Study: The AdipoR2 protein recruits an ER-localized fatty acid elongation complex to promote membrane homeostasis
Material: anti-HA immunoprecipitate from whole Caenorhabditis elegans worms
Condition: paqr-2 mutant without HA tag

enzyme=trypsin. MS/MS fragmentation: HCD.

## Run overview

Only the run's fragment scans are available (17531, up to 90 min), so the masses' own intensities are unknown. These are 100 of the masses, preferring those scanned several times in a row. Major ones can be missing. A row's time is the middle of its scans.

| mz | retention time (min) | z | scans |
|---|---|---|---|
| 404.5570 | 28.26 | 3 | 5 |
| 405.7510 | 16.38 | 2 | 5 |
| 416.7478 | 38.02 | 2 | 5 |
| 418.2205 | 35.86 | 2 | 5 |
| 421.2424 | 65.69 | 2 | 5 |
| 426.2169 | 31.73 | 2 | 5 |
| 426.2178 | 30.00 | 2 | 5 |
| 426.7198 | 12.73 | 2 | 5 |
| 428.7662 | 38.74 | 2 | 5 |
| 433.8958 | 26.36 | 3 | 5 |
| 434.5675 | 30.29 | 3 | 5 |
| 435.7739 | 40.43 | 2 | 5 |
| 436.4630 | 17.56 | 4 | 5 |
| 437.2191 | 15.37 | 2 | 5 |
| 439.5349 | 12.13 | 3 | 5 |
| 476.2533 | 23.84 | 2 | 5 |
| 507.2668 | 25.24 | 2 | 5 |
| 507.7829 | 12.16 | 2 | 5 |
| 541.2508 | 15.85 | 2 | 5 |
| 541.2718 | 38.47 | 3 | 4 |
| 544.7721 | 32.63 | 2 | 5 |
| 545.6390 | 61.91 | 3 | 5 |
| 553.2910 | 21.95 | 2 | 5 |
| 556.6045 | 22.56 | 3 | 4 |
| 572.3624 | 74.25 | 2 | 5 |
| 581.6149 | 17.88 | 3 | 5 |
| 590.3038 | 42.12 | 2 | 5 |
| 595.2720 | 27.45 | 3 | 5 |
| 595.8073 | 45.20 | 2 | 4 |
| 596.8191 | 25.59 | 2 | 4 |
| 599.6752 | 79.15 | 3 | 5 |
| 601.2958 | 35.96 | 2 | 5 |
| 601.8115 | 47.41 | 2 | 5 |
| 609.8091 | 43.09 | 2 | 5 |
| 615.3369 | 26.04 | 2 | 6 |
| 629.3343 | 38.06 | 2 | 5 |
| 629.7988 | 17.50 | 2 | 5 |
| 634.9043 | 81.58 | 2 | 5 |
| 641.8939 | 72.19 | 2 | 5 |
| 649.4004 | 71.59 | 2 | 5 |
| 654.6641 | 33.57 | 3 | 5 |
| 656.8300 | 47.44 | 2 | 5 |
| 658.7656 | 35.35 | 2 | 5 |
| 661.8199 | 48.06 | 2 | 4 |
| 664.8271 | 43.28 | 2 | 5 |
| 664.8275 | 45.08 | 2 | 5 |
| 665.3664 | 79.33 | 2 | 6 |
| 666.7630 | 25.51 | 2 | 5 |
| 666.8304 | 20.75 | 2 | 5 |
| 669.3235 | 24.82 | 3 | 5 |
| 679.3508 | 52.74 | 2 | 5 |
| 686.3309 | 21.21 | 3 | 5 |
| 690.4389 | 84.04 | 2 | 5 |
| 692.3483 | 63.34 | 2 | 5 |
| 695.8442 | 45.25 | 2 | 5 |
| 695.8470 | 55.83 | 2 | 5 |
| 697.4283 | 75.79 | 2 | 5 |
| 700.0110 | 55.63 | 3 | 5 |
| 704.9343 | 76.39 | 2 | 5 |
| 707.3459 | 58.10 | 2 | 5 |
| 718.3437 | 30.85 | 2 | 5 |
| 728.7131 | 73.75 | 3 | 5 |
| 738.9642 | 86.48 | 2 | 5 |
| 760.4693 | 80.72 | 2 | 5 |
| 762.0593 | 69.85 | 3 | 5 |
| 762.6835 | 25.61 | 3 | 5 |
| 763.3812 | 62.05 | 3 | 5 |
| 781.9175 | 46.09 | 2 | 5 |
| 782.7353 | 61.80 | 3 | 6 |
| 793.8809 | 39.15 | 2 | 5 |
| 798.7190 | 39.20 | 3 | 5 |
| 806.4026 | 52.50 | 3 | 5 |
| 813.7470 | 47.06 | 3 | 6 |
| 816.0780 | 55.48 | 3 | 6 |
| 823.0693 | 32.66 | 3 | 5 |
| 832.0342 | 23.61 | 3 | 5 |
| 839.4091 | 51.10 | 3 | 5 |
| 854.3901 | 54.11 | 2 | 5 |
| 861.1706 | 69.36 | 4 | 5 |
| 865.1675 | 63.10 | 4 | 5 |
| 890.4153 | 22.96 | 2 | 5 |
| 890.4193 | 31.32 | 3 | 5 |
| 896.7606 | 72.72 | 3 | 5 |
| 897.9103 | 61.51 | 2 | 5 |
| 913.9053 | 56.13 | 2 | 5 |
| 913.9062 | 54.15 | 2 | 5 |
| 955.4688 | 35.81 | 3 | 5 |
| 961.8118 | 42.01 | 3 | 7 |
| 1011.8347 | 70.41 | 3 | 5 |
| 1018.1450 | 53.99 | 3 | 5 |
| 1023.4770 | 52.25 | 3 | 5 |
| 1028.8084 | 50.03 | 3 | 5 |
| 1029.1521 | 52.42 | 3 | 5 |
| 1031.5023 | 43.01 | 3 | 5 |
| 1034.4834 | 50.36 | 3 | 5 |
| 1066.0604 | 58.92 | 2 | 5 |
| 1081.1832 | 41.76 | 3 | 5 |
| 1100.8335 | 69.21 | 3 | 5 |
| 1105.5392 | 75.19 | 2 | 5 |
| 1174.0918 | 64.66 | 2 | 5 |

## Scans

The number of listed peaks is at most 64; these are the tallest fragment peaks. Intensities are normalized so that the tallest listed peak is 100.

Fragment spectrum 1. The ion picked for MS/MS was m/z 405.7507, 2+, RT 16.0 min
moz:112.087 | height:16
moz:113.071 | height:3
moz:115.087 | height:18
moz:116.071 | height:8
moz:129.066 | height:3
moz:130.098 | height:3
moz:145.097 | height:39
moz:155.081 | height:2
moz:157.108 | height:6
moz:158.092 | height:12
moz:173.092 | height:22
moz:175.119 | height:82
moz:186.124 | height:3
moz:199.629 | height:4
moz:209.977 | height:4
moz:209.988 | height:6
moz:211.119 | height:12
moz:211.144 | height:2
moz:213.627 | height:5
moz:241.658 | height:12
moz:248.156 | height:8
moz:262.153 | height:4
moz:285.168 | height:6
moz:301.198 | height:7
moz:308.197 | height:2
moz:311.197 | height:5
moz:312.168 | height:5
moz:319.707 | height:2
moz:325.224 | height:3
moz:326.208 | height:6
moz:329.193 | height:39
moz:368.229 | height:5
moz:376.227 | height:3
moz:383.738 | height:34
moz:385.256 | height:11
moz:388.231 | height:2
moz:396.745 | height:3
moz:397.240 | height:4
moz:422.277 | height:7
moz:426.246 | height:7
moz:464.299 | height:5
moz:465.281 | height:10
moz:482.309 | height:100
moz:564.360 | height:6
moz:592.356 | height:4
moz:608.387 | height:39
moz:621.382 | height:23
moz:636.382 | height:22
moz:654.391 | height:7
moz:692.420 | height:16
Annotated peaks: 175.119 y1, 385.256 y3, 482.309 y4, 241.658 y4²⁺, 319.707 y5²⁺, 173.092 b2, 329.193 b3, 426.246 b4, 213.627 b4²⁺, 262.153 b5²⁺, 636.382 b6, 157.108 y1-H2O, 158.092 y1-NH3, 368.229 y3-NH3, 464.299 y4-H2O, 465.281 y4-NH3, 621.382 y5-NH3, 311.197 y5-NH3²⁺, 692.420 y6-NH3, 155.081 b2-H2O, 312.168 b3-NH3, 145.097 a2, 301.198 a3, 608.387 a6, 396.745 prec-H2O²⁺, 397.240 prec-NH3²⁺, 211.144 int PL, 308.197 int PPL, 112.087 imm. R-NH3
Suggested sequence: TARPPLR
Certainty: 0.95
Lower-ranked matches: none

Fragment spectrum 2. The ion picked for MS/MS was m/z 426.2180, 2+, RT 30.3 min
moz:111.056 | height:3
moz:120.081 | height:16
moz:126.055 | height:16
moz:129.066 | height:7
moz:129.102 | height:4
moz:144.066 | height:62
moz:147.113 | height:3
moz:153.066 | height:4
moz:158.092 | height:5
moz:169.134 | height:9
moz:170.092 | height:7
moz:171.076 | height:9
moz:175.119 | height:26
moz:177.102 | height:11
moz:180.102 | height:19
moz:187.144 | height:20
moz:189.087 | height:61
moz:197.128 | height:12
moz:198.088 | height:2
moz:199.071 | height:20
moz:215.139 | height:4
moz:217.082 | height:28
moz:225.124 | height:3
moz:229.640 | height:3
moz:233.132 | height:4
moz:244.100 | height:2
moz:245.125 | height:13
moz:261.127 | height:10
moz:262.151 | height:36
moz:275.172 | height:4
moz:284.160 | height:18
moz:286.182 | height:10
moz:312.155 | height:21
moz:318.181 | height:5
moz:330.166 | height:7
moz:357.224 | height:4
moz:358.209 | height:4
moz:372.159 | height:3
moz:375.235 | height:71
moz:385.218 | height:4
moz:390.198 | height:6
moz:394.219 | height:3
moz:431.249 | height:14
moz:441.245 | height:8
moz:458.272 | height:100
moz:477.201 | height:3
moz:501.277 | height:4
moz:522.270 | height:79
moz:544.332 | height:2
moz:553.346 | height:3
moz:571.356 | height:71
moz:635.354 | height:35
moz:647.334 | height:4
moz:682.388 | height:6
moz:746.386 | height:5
Annotated peaks: 175.119 y1, 262.151 y2, 375.235 y3, 522.270 y4, 635.354 y5, 318.181 y5²⁺, 217.082 b2, 330.166 b3, 477.201 b4, 158.092 y1-NH3, 245.125 y2-NH3, 357.224 y3-H2O, 358.209 y3-NH3, 458.272 y4-CH4SO, 571.356 y5-CH4SO, 286.182 y5-CH4SO²⁺, 199.071 b2-H2O, 312.155 b3-H2O, 189.087 a2, 394.219 prec-CH4SO²⁺, 187.144 int TL-CO, 197.128 int TL-H2O, 215.139 int TL, 233.132 int LM(ox)-CO, 261.127 int LM(ox)
Suggested sequence: DTLM(ox)ISR
Certainty: 0.99
Lower-ranked matches: none

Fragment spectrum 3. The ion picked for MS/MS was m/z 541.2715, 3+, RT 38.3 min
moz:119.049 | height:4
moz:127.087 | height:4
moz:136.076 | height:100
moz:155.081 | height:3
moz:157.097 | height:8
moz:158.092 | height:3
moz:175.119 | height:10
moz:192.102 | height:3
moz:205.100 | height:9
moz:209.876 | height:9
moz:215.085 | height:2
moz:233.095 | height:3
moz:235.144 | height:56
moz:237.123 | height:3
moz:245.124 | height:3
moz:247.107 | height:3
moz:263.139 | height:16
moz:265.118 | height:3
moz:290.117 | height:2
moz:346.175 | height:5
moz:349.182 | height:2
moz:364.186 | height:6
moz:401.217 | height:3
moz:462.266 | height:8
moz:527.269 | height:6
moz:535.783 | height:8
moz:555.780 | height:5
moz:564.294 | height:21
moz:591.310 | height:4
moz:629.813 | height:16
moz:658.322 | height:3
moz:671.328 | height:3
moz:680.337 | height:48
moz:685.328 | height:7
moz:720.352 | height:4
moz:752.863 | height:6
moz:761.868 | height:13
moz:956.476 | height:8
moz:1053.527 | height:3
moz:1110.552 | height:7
Annotated peaks: 175.119 y1, 349.182 y3, 462.266 y4, 591.310 y5, 720.352 y6, 535.783 y9²⁺, 564.294 y10²⁺, 629.813 y11²⁺, 680.337 y12²⁺, 761.868 y13²⁺, 263.139 b2, 364.186 b3, 158.092 y1-NH3, 956.476 y8-NH3, 1053.527 y9-NH3, 527.269 y9-NH3²⁺, 1110.552 y10-NH3, 555.780 y10-NH3²⁺, 671.328 y12-H2O²⁺, 752.863 y13-H2O²⁺, 346.175 b3-H2O, 235.144 a2, 127.087 int GP-CO, 155.081 int GP, 205.100 int TM-CO, 215.085 int TM-H2O, 233.095 int TM, 237.123 int YT-CO, 247.107 int YT-H2O, 265.118 int YT, 290.117 int TMG, 136.076 imm. Y
Suggested sequence: VYTMGPPREELSSR
Certainty: 0.99
Lower-ranked matches: none

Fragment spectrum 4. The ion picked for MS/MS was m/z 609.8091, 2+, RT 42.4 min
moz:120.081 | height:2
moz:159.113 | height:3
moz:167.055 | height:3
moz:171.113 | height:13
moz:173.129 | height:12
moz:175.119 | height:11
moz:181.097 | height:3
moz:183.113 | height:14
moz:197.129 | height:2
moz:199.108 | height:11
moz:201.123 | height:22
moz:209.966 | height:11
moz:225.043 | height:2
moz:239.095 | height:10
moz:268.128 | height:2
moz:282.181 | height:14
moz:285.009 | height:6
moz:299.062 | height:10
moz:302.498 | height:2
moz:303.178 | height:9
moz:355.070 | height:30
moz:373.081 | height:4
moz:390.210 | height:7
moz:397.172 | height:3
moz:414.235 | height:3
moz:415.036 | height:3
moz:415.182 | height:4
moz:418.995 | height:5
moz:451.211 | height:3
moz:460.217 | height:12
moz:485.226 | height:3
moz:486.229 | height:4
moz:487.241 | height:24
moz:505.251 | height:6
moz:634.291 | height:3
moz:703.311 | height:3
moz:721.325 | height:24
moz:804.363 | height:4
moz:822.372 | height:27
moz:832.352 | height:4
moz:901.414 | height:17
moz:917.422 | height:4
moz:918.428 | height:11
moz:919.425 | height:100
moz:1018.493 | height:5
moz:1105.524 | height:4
Annotated peaks: 175.119 y1, 303.178 y2, 505.251 y3, 634.291 y4, 721.325 y5, 822.372 y6, 919.425 y7, 460.217 y7²⁺, 1018.493 y8, 1105.524 y9, 201.123 b2, 487.241 y3-H2O, 703.311 y5-H2O, 804.363 y6-H2O, 901.414 y7-H2O, 451.211 y7-H2O²⁺, 183.113 b2-H2O, 282.181 b3-H2O, 173.129 a2, 171.113 int PT-CO, 181.097 int PT-H2O, 197.129 int VP, 199.108 int PT, 415.182 int PTSE
Suggested sequence: LSVPTSEW(ox)QR
Certainty: 0.90
Lower-ranked matches: none

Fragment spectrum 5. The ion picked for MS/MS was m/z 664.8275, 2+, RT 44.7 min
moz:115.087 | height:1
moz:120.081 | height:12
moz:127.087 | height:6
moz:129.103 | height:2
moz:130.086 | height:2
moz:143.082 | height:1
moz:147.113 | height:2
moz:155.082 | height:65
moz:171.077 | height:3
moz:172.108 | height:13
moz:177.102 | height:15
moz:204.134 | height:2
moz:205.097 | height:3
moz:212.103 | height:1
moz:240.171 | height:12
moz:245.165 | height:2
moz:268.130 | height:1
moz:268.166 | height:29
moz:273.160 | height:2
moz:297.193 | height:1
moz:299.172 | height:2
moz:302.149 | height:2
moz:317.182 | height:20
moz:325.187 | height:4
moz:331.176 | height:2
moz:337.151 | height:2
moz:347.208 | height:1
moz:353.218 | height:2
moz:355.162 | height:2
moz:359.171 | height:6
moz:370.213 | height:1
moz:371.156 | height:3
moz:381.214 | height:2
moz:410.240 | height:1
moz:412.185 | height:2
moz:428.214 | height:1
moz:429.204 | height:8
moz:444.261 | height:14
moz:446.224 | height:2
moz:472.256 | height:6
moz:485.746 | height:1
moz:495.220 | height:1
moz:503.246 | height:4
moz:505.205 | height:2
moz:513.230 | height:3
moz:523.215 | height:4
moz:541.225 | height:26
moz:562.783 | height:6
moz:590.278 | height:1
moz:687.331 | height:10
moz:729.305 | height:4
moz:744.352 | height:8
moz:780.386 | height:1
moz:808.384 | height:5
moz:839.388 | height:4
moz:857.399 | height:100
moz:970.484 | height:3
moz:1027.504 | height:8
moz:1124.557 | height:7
Annotated peaks: 147.113 y1, 204.134 y2, 317.182 y3, 446.224 y4, 503.246 y5, 590.278 y6, 687.331 y7, 744.352 y8, 857.399 y9, 429.204 y9²⁺, 970.484 y10, 485.746 y10²⁺, 1027.504 y11, 1124.557 y12, 562.783 y12²⁺, 205.097 b2, 302.149 b3, 359.171 b4, 472.256 b5, 129.103 y1-H2O, 130.086 y1-NH3, 299.172 y3-H2O, 428.214 y4-H2O, 839.388 y9-H2O, 177.102 a2, 331.176 a4, 444.261 a5, 127.087 int PG-CO, 143.082 int P(ox)G-CO, 155.082 int PG, 171.077 int P(ox)G, 268.130 int P(ox)GP, 268.166 int PGL, 355.162 int P(ox)GPS, 371.156 int PSGE, 381.214 int PGLP(ox), 412.185 int P(ox)GPSG, 541.225 int P(ox)GPSGE, 120.081 imm. F
Suggested sequence: GFPGLP(ox)GPSGEP(ox)GK
Certainty: 0.90
Lower-ranked matches: none
Protein: Collagen alpha-1(I) chain (COL1A1, P02452, Homo sapiens) (or a close relative)

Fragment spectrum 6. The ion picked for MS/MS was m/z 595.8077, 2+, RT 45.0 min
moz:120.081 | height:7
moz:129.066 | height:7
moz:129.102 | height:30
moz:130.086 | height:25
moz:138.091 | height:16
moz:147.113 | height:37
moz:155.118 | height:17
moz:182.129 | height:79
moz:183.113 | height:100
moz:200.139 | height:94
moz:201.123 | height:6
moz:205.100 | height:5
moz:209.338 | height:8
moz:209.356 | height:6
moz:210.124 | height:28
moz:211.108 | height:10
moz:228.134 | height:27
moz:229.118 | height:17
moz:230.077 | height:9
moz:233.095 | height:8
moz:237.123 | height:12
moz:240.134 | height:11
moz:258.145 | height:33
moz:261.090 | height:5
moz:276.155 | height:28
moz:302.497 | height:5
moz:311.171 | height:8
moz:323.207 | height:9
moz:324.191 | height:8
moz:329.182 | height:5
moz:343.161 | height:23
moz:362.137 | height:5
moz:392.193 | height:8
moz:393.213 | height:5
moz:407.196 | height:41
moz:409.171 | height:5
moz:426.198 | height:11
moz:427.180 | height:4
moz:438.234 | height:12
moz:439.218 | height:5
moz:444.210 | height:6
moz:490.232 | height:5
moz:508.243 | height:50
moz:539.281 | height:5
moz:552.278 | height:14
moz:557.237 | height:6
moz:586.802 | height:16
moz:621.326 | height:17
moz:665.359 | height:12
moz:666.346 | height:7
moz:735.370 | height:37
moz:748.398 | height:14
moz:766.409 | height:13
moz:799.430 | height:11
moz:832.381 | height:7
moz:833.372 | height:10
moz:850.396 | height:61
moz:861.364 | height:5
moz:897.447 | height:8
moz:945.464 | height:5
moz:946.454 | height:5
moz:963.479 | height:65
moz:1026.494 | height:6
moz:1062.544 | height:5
Annotated peaks: 147.113 y1, 276.155 y2, 407.196 y3, 508.243 y4, 621.326 y5, 311.171 y5²⁺, 735.370 y6, 850.396 y7, 963.479 y8, 1062.544 y9, 228.134 b2, 129.102 y1-H2O, 130.086 y1-NH3, 258.145 y2-H2O, 490.232 y4-H2O, 832.381 y7-H2O, 833.372 y7-NH3, 945.464 y8-H2O, 946.454 y8-NH3, 210.124 b2-H2O, 211.108 b2-NH3, 323.207 b3-H2O, 324.191 b3-NH3, 438.234 b4-H2O, 439.218 b4-NH3, 552.278 b5-H2O, 665.359 b6-H2O, 666.346 b6-NH3, 766.409 b7-H2O, 897.447 b8-H2O, 1026.494 b9-H2O, 200.139 a2, 586.802 prec-H2O²⁺, 201.123 int LD-CO, 205.100 int TM-CO, 229.118 int LD, 230.077 int DN, 233.095 int TM, 261.090 int ME, 329.182 int NLT, 343.161 int LDN, 362.137 int TME, 444.210 int DNLT
Suggested sequence: QVLDNLTMEK
Certainty: 0.99
Lower-ranked matches: none
Protein: Keratin, type I cytoskeletal 9 (KRT9, P35527, Homo sapiens) (or a close relative), a common contaminant

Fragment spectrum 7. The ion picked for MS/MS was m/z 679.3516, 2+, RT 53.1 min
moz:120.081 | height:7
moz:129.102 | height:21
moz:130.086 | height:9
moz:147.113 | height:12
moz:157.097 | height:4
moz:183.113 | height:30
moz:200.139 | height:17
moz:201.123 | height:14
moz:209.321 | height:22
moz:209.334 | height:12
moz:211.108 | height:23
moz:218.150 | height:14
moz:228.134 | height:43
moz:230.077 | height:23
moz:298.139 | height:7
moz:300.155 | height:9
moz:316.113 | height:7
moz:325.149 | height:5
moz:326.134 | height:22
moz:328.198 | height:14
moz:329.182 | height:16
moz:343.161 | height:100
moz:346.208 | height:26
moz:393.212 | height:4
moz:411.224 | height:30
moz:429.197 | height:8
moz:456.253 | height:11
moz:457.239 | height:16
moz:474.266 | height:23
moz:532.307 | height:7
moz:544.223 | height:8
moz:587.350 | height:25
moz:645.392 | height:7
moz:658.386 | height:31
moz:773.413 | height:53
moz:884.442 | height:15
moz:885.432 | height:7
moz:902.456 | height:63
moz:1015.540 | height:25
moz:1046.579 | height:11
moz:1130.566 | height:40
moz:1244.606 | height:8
Annotated peaks: 147.113 y1, 218.150 y2, 346.208 y3, 474.266 y4, 587.350 y5, 658.386 y6, 773.413 y7, 902.456 y8, 1015.540 y9, 1130.566 y10, 1244.606 y11, 228.134 b2, 343.161 b3, 884.442 b8, 129.102 y1-H2O, 130.086 y1-NH3, 201.123 y2-NH3, 328.198 y3-H2O, 329.182 y3-NH3, 456.253 y4-H2O, 457.239 y4-NH3, 885.432 y8-NH3, 211.108 b2-NH3, 325.149 b3-H2O, 326.134 b3-NH3, 200.139 a2, 230.077 int ND, 300.155 int DAL, 316.113 int EDA, 429.197 int LEDA
Suggested sequence: LNDLEDALQQAK
Certainty: 0.99
Lower-ranked matches: none
Protein: Keratin, type II cytoskeletal 1 (KRT1, P04264, Homo sapiens) (or a close relative), a common contaminant

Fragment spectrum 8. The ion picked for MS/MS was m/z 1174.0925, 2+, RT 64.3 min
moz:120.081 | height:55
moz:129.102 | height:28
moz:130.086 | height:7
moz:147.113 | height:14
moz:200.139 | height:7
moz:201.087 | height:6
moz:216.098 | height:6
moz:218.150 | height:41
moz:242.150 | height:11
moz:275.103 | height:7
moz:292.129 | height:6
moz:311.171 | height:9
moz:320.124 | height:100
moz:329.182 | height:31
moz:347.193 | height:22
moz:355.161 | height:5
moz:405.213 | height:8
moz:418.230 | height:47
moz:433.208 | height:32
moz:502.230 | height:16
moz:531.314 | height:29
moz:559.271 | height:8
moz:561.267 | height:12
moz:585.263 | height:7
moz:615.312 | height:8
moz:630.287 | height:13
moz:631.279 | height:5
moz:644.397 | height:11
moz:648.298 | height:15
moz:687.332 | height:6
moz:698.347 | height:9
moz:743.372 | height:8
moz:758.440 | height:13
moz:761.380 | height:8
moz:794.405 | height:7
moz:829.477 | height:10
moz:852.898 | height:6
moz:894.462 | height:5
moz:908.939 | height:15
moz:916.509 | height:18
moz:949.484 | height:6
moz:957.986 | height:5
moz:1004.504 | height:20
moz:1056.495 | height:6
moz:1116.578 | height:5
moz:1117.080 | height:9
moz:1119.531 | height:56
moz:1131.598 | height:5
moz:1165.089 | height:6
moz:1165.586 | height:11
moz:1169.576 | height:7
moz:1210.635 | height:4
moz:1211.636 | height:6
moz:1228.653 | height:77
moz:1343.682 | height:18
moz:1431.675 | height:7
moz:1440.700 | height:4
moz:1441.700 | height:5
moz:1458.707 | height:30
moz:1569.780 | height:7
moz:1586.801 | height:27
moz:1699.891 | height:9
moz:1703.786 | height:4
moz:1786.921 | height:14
Annotated peaks: 147.113 y1, 218.150 y2, 347.193 y3, 418.230 y4, 531.314 y5, 644.397 y6, 758.440 y7, 829.477 y8, 916.509 y9, 1131.598 y11, 1228.653 y12, 1343.682 y13, 1458.707 y14, 1586.801 y15, 1699.891 y16, 1786.921 y17, 957.986 y18²⁺, 1116.578 y21²⁺, 320.124 b3, 433.208 b4, 561.267 b5, 648.298 b6, 761.380 b7, 1004.504 b9, 1119.531 b10, 1431.675 b13, 1703.786 b16, 908.939 b17²⁺, 129.102 y1-H2O, 130.086 y1-NH3, 200.139 y2-H2O, 329.182 y3-H2O, 1210.635 y12-H2O, 1211.636 y12-NH3, 1440.700 y14-H2O, 1569.780 y15-NH3, 949.484 y18-NH3²⁺, 630.287 b6-H2O, 743.372 b7-H2O, 292.129 a3, 405.213 a4, 1165.089 prec-H2O²⁺, 1165.586 prec-NH3²⁺, 201.087 int AE, 216.098 int QS, 242.150 int IQ, 585.263 int PSQSAN, 120.081 imm. F, 1117.080 y21²⁺ iso1, 1441.700 y14-H2O iso1
Suggested sequence: N(deam)GFIQSLKDDPSQSANLLAEAK
Certainty: 0.98
Lower-ranked matches: none
Protein: Immunoglobulin G-binding protein A (spa, P38507, Staphylococcus aureus), a common contaminant

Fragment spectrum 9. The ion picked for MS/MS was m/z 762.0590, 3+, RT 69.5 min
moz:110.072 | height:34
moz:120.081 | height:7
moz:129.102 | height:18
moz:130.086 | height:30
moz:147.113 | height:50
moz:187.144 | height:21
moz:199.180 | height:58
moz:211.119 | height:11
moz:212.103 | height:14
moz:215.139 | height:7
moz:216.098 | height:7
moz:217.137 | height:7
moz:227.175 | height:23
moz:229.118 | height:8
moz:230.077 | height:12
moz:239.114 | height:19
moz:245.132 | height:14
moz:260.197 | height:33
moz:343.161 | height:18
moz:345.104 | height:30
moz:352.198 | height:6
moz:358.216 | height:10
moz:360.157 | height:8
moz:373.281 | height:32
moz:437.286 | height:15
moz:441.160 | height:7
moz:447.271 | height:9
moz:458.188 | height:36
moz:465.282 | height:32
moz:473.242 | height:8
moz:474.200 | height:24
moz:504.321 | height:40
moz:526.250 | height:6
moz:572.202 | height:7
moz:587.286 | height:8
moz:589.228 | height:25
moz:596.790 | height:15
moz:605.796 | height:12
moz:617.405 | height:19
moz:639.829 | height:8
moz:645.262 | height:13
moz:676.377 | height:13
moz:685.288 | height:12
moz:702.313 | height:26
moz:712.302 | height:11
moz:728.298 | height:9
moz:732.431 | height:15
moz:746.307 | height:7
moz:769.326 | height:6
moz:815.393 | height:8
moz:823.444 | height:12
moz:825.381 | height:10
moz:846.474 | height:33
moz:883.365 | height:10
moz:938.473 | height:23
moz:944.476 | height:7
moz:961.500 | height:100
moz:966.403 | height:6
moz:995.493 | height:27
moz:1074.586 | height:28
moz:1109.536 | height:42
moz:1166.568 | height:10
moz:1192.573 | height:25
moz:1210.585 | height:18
Annotated peaks: 147.113 y1, 260.197 y2, 373.281 y3, 187.144 y3²⁺, 504.321 y4, 617.405 y5, 732.431 y6, 846.474 y7, 961.500 y8, 1074.586 y9, 227.175 b2, 465.282 b4, 676.377 b6, 823.444 b7, 938.473 b8, 995.493 b9, 1109.536 b10, 1210.585 b11, 605.796 b11²⁺, 129.102 y1-H2O, 130.086 y1-NH3, 944.476 y8-NH3, 447.271 b4-H2O, 1192.573 b11-H2O, 596.790 b11-H2O²⁺, 825.381 b15-H2O²⁺, 199.180 a2, 437.286 a4, 211.119 int TH-CO, 212.103 int PN, 215.139 int IT, 216.098 int NT, 217.137 int IM-CO, 229.118 int LD, 230.077 int DN, 239.114 int TH, 245.132 int IM, 343.161 int LDN, 345.104 int DND, 352.198 int ITH, 358.216 int IML, 360.157 int DIM, 458.188 int LDND, 473.242 int DIML, 474.200 int PNFN(deam), 645.262 int PNFN(deam)GN, 110.072 imm. H, 120.081 imm. F
Suggested sequence: IITHPNFN(deam)GNTLDNDIMLIK
Certainty: 0.99
Lower-ranked matches: none
Protein: Trypsin (P00761, Sus scrofa), a common contaminant

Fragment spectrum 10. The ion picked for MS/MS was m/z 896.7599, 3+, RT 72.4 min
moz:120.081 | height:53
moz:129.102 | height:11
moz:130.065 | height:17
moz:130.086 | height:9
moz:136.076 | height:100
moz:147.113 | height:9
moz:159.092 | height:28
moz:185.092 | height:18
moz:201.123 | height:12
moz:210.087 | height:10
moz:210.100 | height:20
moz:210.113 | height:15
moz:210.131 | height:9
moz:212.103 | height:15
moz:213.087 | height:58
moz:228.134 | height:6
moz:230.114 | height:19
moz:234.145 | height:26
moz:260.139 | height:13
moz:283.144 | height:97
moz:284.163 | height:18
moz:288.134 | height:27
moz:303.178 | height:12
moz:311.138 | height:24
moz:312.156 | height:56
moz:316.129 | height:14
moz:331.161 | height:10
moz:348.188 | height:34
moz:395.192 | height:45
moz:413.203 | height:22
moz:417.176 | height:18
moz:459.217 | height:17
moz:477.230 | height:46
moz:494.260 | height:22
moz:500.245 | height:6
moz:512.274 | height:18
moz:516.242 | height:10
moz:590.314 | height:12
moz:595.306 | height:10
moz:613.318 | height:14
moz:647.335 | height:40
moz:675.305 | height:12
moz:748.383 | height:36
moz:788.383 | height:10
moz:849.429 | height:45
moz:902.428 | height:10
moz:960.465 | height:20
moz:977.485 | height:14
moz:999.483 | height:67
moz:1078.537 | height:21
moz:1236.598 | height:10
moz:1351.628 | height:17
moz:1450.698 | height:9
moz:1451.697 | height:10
Annotated peaks: 147.113 y1, 234.145 y2, 348.188 y3, 477.230 y4, 590.314 y5, 647.335 y6, 748.383 y7, 849.429 y8, 977.485 y9, 1078.537 y10, 1236.598 y12, 1351.628 y13, 1450.698 y14, 311.138 b2, 129.102 y1-H2O, 130.086 y1-NH3, 331.161 y3-NH3, 459.217 y4-H2O, 230.114 y4-H2O²⁺, 960.465 y9-NH3, 283.144 a2, 185.092 int PD-CO, 201.123 int VT, 213.087 int PD, 260.139 int TW-CO, 288.134 int TW, 312.156 int PDV, 316.129 int WE, 413.203 int PDVT, 417.176 int TWE, 512.274 int PDVTV, 516.242 int VTWE, 613.318 int PDVTVT, 120.081 imm. F, 136.076 imm. Y, 159.092 imm. W, 1451.697 y14 iso1
Suggested sequence: YFPDVTVTWEVDGTTQTTGIENSK
Certainty: 0.99
Lower-ranked matches: none

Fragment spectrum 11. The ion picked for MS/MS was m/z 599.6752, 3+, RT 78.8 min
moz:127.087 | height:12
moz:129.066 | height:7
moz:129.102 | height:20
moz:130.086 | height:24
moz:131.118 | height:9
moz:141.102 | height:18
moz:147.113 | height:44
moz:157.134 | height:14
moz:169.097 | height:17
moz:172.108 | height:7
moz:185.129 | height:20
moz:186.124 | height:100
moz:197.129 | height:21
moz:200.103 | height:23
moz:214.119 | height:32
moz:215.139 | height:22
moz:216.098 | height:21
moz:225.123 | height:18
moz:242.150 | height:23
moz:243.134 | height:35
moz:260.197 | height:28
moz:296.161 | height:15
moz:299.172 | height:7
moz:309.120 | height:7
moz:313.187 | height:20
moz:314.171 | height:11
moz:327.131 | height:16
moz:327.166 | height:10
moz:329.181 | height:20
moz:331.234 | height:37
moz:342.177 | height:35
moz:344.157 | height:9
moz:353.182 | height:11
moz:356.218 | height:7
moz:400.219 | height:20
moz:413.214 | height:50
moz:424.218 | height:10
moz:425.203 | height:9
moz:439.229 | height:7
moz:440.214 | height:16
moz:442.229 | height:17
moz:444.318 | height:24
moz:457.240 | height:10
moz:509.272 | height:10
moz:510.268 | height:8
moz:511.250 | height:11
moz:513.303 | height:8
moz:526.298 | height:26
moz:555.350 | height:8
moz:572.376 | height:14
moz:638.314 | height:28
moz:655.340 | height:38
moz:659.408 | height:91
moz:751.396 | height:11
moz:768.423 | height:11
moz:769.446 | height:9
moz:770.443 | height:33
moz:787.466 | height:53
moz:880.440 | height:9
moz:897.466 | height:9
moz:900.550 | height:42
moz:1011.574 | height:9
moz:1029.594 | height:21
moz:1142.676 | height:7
Annotated peaks: 147.113 y1, 260.197 y2, 331.234 y3, 444.318 y4, 572.376 y5, 659.408 y6, 787.466 y7, 900.550 y8, 1029.594 y9, 1142.676 y10, 214.119 b2, 342.177 b3, 413.214 b4, 526.298 b5, 655.340 b6, 768.423 b7, 897.466 b8, 129.102 y1-H2O, 130.086 y1-NH3, 555.350 y5-NH3, 770.443 y7-NH3, 1011.574 y9-H2O, 509.272 b5-NH3, 638.314 b6-NH3, 751.396 b7-NH3, 880.440 b8-NH3, 186.124 a2, 157.134 int AL-CO, 172.108 int QA-CO, 185.129 int AL, 200.103 int QA, 215.139 int LE-CO, 216.098 int QS, 225.123 int LE-H2O, 242.150 int LQ, 243.134 int LE, 296.161 int ALE-H2O, 299.172 int VQA, 313.187 int QAL, 314.171 int ALE, 329.181 int LQS, 344.157 int QSQ, 356.218 int LEI, 400.219 int SQLA, 442.229 int QALE, 457.240 int LQSQ
Suggested sequence: NVQALEIELQSQLALK
Certainty: 0.99
Lower-ranked matches: none
Protein: Keratin, type I cytoskeletal 10 (KRT10, P13645, Homo sapiens) (or a close relative), a common contaminant

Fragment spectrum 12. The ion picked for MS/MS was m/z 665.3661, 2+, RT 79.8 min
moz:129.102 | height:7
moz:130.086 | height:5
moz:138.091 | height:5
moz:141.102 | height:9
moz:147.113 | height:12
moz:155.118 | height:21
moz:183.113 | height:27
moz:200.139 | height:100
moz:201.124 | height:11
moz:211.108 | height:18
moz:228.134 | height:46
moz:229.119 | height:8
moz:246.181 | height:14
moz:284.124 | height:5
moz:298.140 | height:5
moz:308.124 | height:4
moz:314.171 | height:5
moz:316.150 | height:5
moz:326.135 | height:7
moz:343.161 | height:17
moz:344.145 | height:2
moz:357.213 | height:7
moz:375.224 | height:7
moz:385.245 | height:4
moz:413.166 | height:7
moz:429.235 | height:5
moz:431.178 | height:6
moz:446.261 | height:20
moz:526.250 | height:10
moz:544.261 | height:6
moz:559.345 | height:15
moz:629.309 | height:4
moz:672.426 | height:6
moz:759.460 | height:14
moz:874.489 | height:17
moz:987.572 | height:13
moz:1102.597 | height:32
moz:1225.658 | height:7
Annotated peaks: 147.113 y1, 246.181 y2, 375.224 y3, 446.261 y4, 559.345 y5, 672.426 y6, 759.460 y7, 874.489 y8, 987.572 y9, 1102.597 y10, 228.134 b2, 343.161 b3, 129.102 y1-H2O, 130.086 y1-NH3, 357.213 y3-H2O, 429.235 y4-NH3, 211.108 b2-NH3, 326.135 b3-NH3, 200.139 a2, 183.113 int SI-H2O, 201.124 int SI, 229.119 int LD, 298.140 int LDS-H2O, 314.171 int IAE, 316.150 int LDS, 344.145 int DLD, 385.245 int SIIA, 431.178 int DLDS
Suggested sequence: NLDLDSIIAEVK
Certainty: 0.99
Lower-ranked matches: none
Protein: Keratin, type II cytoskeletal 2 epidermal (KRT2, P35908, Homo sapiens) (or a close relative), a common contaminant

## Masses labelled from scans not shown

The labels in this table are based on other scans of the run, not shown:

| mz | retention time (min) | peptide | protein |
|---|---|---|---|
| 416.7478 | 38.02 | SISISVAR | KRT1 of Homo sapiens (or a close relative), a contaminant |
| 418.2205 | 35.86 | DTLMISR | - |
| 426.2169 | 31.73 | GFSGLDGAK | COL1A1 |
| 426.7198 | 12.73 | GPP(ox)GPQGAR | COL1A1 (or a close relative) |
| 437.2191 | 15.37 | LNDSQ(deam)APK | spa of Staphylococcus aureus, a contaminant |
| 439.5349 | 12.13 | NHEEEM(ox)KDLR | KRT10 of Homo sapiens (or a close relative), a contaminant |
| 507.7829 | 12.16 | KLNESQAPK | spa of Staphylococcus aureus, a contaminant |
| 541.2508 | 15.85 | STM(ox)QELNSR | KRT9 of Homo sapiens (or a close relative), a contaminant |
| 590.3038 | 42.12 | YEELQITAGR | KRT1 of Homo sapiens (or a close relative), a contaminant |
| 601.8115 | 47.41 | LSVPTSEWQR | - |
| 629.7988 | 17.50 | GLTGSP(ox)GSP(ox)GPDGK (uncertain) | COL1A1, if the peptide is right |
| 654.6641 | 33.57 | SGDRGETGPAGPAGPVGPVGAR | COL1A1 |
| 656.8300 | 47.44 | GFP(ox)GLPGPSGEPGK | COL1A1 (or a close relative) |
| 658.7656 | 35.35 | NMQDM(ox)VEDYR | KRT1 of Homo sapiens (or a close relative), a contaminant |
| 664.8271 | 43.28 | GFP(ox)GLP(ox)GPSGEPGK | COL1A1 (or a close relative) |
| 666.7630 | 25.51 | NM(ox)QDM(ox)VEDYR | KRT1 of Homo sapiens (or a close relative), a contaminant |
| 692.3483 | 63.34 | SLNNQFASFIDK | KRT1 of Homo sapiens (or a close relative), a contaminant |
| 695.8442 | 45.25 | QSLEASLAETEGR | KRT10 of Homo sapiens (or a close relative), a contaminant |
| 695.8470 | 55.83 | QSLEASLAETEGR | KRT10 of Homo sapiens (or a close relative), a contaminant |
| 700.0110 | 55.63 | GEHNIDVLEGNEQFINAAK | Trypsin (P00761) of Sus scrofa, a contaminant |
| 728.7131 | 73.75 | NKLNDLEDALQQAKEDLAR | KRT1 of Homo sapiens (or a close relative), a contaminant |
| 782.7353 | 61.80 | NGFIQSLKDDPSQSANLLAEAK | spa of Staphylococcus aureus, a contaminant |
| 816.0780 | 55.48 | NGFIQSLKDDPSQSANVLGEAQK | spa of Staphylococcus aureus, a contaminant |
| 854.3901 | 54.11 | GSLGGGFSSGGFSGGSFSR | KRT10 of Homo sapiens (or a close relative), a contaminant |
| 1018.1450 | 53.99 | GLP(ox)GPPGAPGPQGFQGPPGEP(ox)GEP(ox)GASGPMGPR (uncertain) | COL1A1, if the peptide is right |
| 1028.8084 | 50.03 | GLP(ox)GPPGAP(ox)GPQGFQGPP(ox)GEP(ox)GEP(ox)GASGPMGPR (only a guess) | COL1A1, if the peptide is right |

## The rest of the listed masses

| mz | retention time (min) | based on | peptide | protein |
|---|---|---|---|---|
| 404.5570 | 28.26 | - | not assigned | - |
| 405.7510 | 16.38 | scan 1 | TARPPLR | - |
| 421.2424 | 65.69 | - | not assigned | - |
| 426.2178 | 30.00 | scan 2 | DTLM(ox)ISR | - |
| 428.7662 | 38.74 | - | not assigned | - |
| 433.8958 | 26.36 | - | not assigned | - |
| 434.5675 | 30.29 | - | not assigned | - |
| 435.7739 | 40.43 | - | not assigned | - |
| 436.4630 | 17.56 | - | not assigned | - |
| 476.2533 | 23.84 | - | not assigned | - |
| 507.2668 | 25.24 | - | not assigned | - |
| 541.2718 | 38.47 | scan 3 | VYTMGPPREELSSR | - |
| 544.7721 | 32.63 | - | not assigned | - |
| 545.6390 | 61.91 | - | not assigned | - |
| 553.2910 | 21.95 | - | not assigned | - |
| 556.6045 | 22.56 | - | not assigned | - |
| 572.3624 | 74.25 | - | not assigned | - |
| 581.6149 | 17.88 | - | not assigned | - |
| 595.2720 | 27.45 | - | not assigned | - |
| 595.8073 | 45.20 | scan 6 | QVLDNLTMEK | KRT9 of Homo sapiens (or a close relative), a contaminant |
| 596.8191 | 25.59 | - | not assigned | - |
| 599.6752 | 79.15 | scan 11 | NVQALEIELQSQLALK | KRT10 of Homo sapiens (or a close relative), a contaminant |
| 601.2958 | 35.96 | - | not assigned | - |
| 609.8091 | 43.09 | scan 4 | LSVPTSEW(ox)QR | - |
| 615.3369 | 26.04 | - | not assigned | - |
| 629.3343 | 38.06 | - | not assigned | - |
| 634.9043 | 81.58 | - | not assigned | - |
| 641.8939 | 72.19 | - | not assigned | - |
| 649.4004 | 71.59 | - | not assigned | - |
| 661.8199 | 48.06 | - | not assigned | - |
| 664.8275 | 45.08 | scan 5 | GFPGLP(ox)GPSGEP(ox)GK | COL1A1 (or a close relative) |
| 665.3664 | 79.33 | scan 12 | NLDLDSIIAEVK | KRT2 of Homo sapiens (or a close relative), a contaminant |
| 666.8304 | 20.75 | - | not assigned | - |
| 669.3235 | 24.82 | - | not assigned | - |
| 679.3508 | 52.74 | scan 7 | LNDLEDALQQAK | KRT1 of Homo sapiens (or a close relative), a contaminant |
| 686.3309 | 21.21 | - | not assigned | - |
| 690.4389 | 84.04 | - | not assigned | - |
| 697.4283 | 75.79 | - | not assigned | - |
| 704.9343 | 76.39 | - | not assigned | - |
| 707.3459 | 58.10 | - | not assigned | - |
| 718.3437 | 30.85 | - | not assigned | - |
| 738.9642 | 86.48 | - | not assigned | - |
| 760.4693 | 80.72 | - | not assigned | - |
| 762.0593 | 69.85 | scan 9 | IITHPNFN(deam)GNTLDNDIMLIK | Trypsin (P00761) of Sus scrofa, a contaminant |
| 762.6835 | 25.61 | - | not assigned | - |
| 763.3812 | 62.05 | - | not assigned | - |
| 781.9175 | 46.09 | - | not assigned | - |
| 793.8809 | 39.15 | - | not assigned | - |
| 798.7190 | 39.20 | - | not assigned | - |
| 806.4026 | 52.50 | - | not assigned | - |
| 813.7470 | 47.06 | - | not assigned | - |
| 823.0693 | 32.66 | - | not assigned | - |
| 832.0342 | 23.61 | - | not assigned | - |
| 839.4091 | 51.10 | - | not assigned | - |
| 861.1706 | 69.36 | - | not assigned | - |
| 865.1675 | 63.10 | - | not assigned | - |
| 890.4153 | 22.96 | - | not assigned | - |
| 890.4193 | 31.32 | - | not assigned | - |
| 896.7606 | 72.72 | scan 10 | YFPDVTVTWEVDGTTQTTGIENSK | - |
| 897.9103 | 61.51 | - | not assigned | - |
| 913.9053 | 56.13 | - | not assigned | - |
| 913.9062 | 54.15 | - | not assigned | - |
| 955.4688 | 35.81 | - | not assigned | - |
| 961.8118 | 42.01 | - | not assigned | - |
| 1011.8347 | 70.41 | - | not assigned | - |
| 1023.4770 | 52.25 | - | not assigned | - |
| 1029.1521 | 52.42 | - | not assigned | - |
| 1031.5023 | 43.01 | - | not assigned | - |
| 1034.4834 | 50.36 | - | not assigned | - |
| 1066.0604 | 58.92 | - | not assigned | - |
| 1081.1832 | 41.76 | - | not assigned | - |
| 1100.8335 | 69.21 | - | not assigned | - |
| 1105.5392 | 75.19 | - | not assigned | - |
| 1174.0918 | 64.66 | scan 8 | N(deam)GFIQSLKDDPSQSANLLAEAK | spa of Staphylococcus aureus, a contaminant |

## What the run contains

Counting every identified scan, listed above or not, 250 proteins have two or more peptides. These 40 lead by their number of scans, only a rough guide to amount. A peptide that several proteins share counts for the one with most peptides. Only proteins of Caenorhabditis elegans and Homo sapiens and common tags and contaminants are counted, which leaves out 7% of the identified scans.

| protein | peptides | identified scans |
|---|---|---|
| Immunoglobulin G-binding protein A (spa, P38507, Staphylococcus aureus), a common contaminant | 80 | 310 |
| Keratin, type II cytoskeletal 1 (KRT1, P04264, Homo sapiens), a common contaminant | 67 | 244 |
| Keratin, type I cytoskeletal 10 (KRT10, P13645, Homo sapiens), a common contaminant | 55 | 179 |
| Collagen alpha-1(I) chain (COL1A1, P02452, Homo sapiens) | 41 | 165 |
| Keratin, type I cytoskeletal 9 (KRT9, P35527, Homo sapiens), a common contaminant | 41 | 154 |
| Keratin, type II cytoskeletal 2 epidermal (KRT2, P35908, Homo sapiens), a common contaminant | 45 | 107 |
| Trypsin (P00761, Sus scrofa), a common contaminant | 24 | 91 |
| Myosin-4 (unc-54, P02566, Caenorhabditis elegans) | 45 | 62 |
| Keratin, type II cytoskeletal 5 (KRT5, P13647, Homo sapiens), a common contaminant | 33 | 60 |
| Keratin, type I cytoskeletal 14 (KRT14, P02533, Homo sapiens), a common contaminant | 29 | 57 |
| Desmoplakin (DSP, P15924, Homo sapiens) | 44 | 50 |
| Vitellogenin-6 (vit-6, P18948, Caenorhabditis elegans) | 36 | 48 |
| Paramyosin (unc-15, P10567, Caenorhabditis elegans) | 35 | 48 |
| Disorganized muscle protein 1 (dim-1, Q18066, Caenorhabditis elegans) | 24 | 48 |
| Vitellogenin-2 (vit-2, P05690, Caenorhabditis elegans) | 35 | 44 |
| Collagen alpha-2(I) chain (COL1A2, P08123, Homo sapiens) | 15 | 35 |
| Keratin, type II cuticular Hb6 (KRT86, O43790, Homo sapiens) (or a close relative), a common contaminant | 15 | 27 |
| Heat shock protein hsp-1 (hsp-1, P09446, Caenorhabditis elegans) | 21 | 25 |
| Vitellogenin-5 (vit-5, P06125, Caenorhabditis elegans) | 21 | 24 |
| Dihydropyrimidine dehydrogenase [NADP(+)] (dpyd-1, Q18164, Caenorhabditis elegans) | 18 | 22 |
| Actin-1 (act-1, P0DM41, Caenorhabditis elegans) (or a close relative) | 13 | 22 |
| Heat shock 70 kDa protein C (hsp-3, P27420, Caenorhabditis elegans) | 16 | 21 |
| Keratin, type II cytoskeletal 6B (KRT6B, P04259, Homo sapiens), a common contaminant | 15 | 20 |
| Keratin, type I cytoskeletal 16 (KRT16, P08779, Homo sapiens), a common contaminant | 12 | 18 |
| Collagen alpha-1(III) chain (COL3A1, P02461, Homo sapiens) | 7 | 17 |
| Elongation factor 2 (eef-2, P29691, Caenorhabditis elegans) | 14 | 16 |
| Junction plakoglobin (JUP, P14923, Homo sapiens) | 13 | 16 |
| Desmoglein-1 (DSG1, Q02413, Homo sapiens), a common contaminant | 13 | 16 |
| Keratin, type I cytoskeletal 17 (KRT17, Q04695, Homo sapiens), a common contaminant | 11 | 15 |
| Keratin, type II cytoskeletal 78 (KRT78, Q8N1N4, Homo sapiens), a common contaminant | 13 | 14 |
| Keratin, type II cytoskeletal 1b (KRT77, Q7Z794, Homo sapiens), a common contaminant | 12 | 14 |
| V-type proton ATPase catalytic subunit A (vha-13, Q9XW92, Caenorhabditis elegans) | 11 | 14 |
| Elongation factor 1-alpha (eef-1A.1, P53013, Caenorhabditis elegans) | 11 | 14 |
| Uncharacterized protein ZC412.3 (ZC412.3, Q23307, Caenorhabditis elegans) | 9 | 14 |
| Probable histone H2B 3 (his-41, Q27484, Caenorhabditis elegans) (or a close relative) | 4 | 14 |
| ATP synthase subunit alpha, mitochondrial (atp-1, Q9XXK1, Caenorhabditis elegans) | 11 | 12 |
| Albumin (ALB, P02768, Homo sapiens) | 11 | 12 |
| Keratinocyte proline-rich protein (KPRP, Q5T749, Homo sapiens), a common contaminant | 8 | 12 |
| Myosin-3 (myo-3, P12844, Caenorhabditis elegans) | 11 | 11 |
| Heat shock protein 90 (hsp-90, Q18688, Caenorhabditis elegans) | 10 | 11 |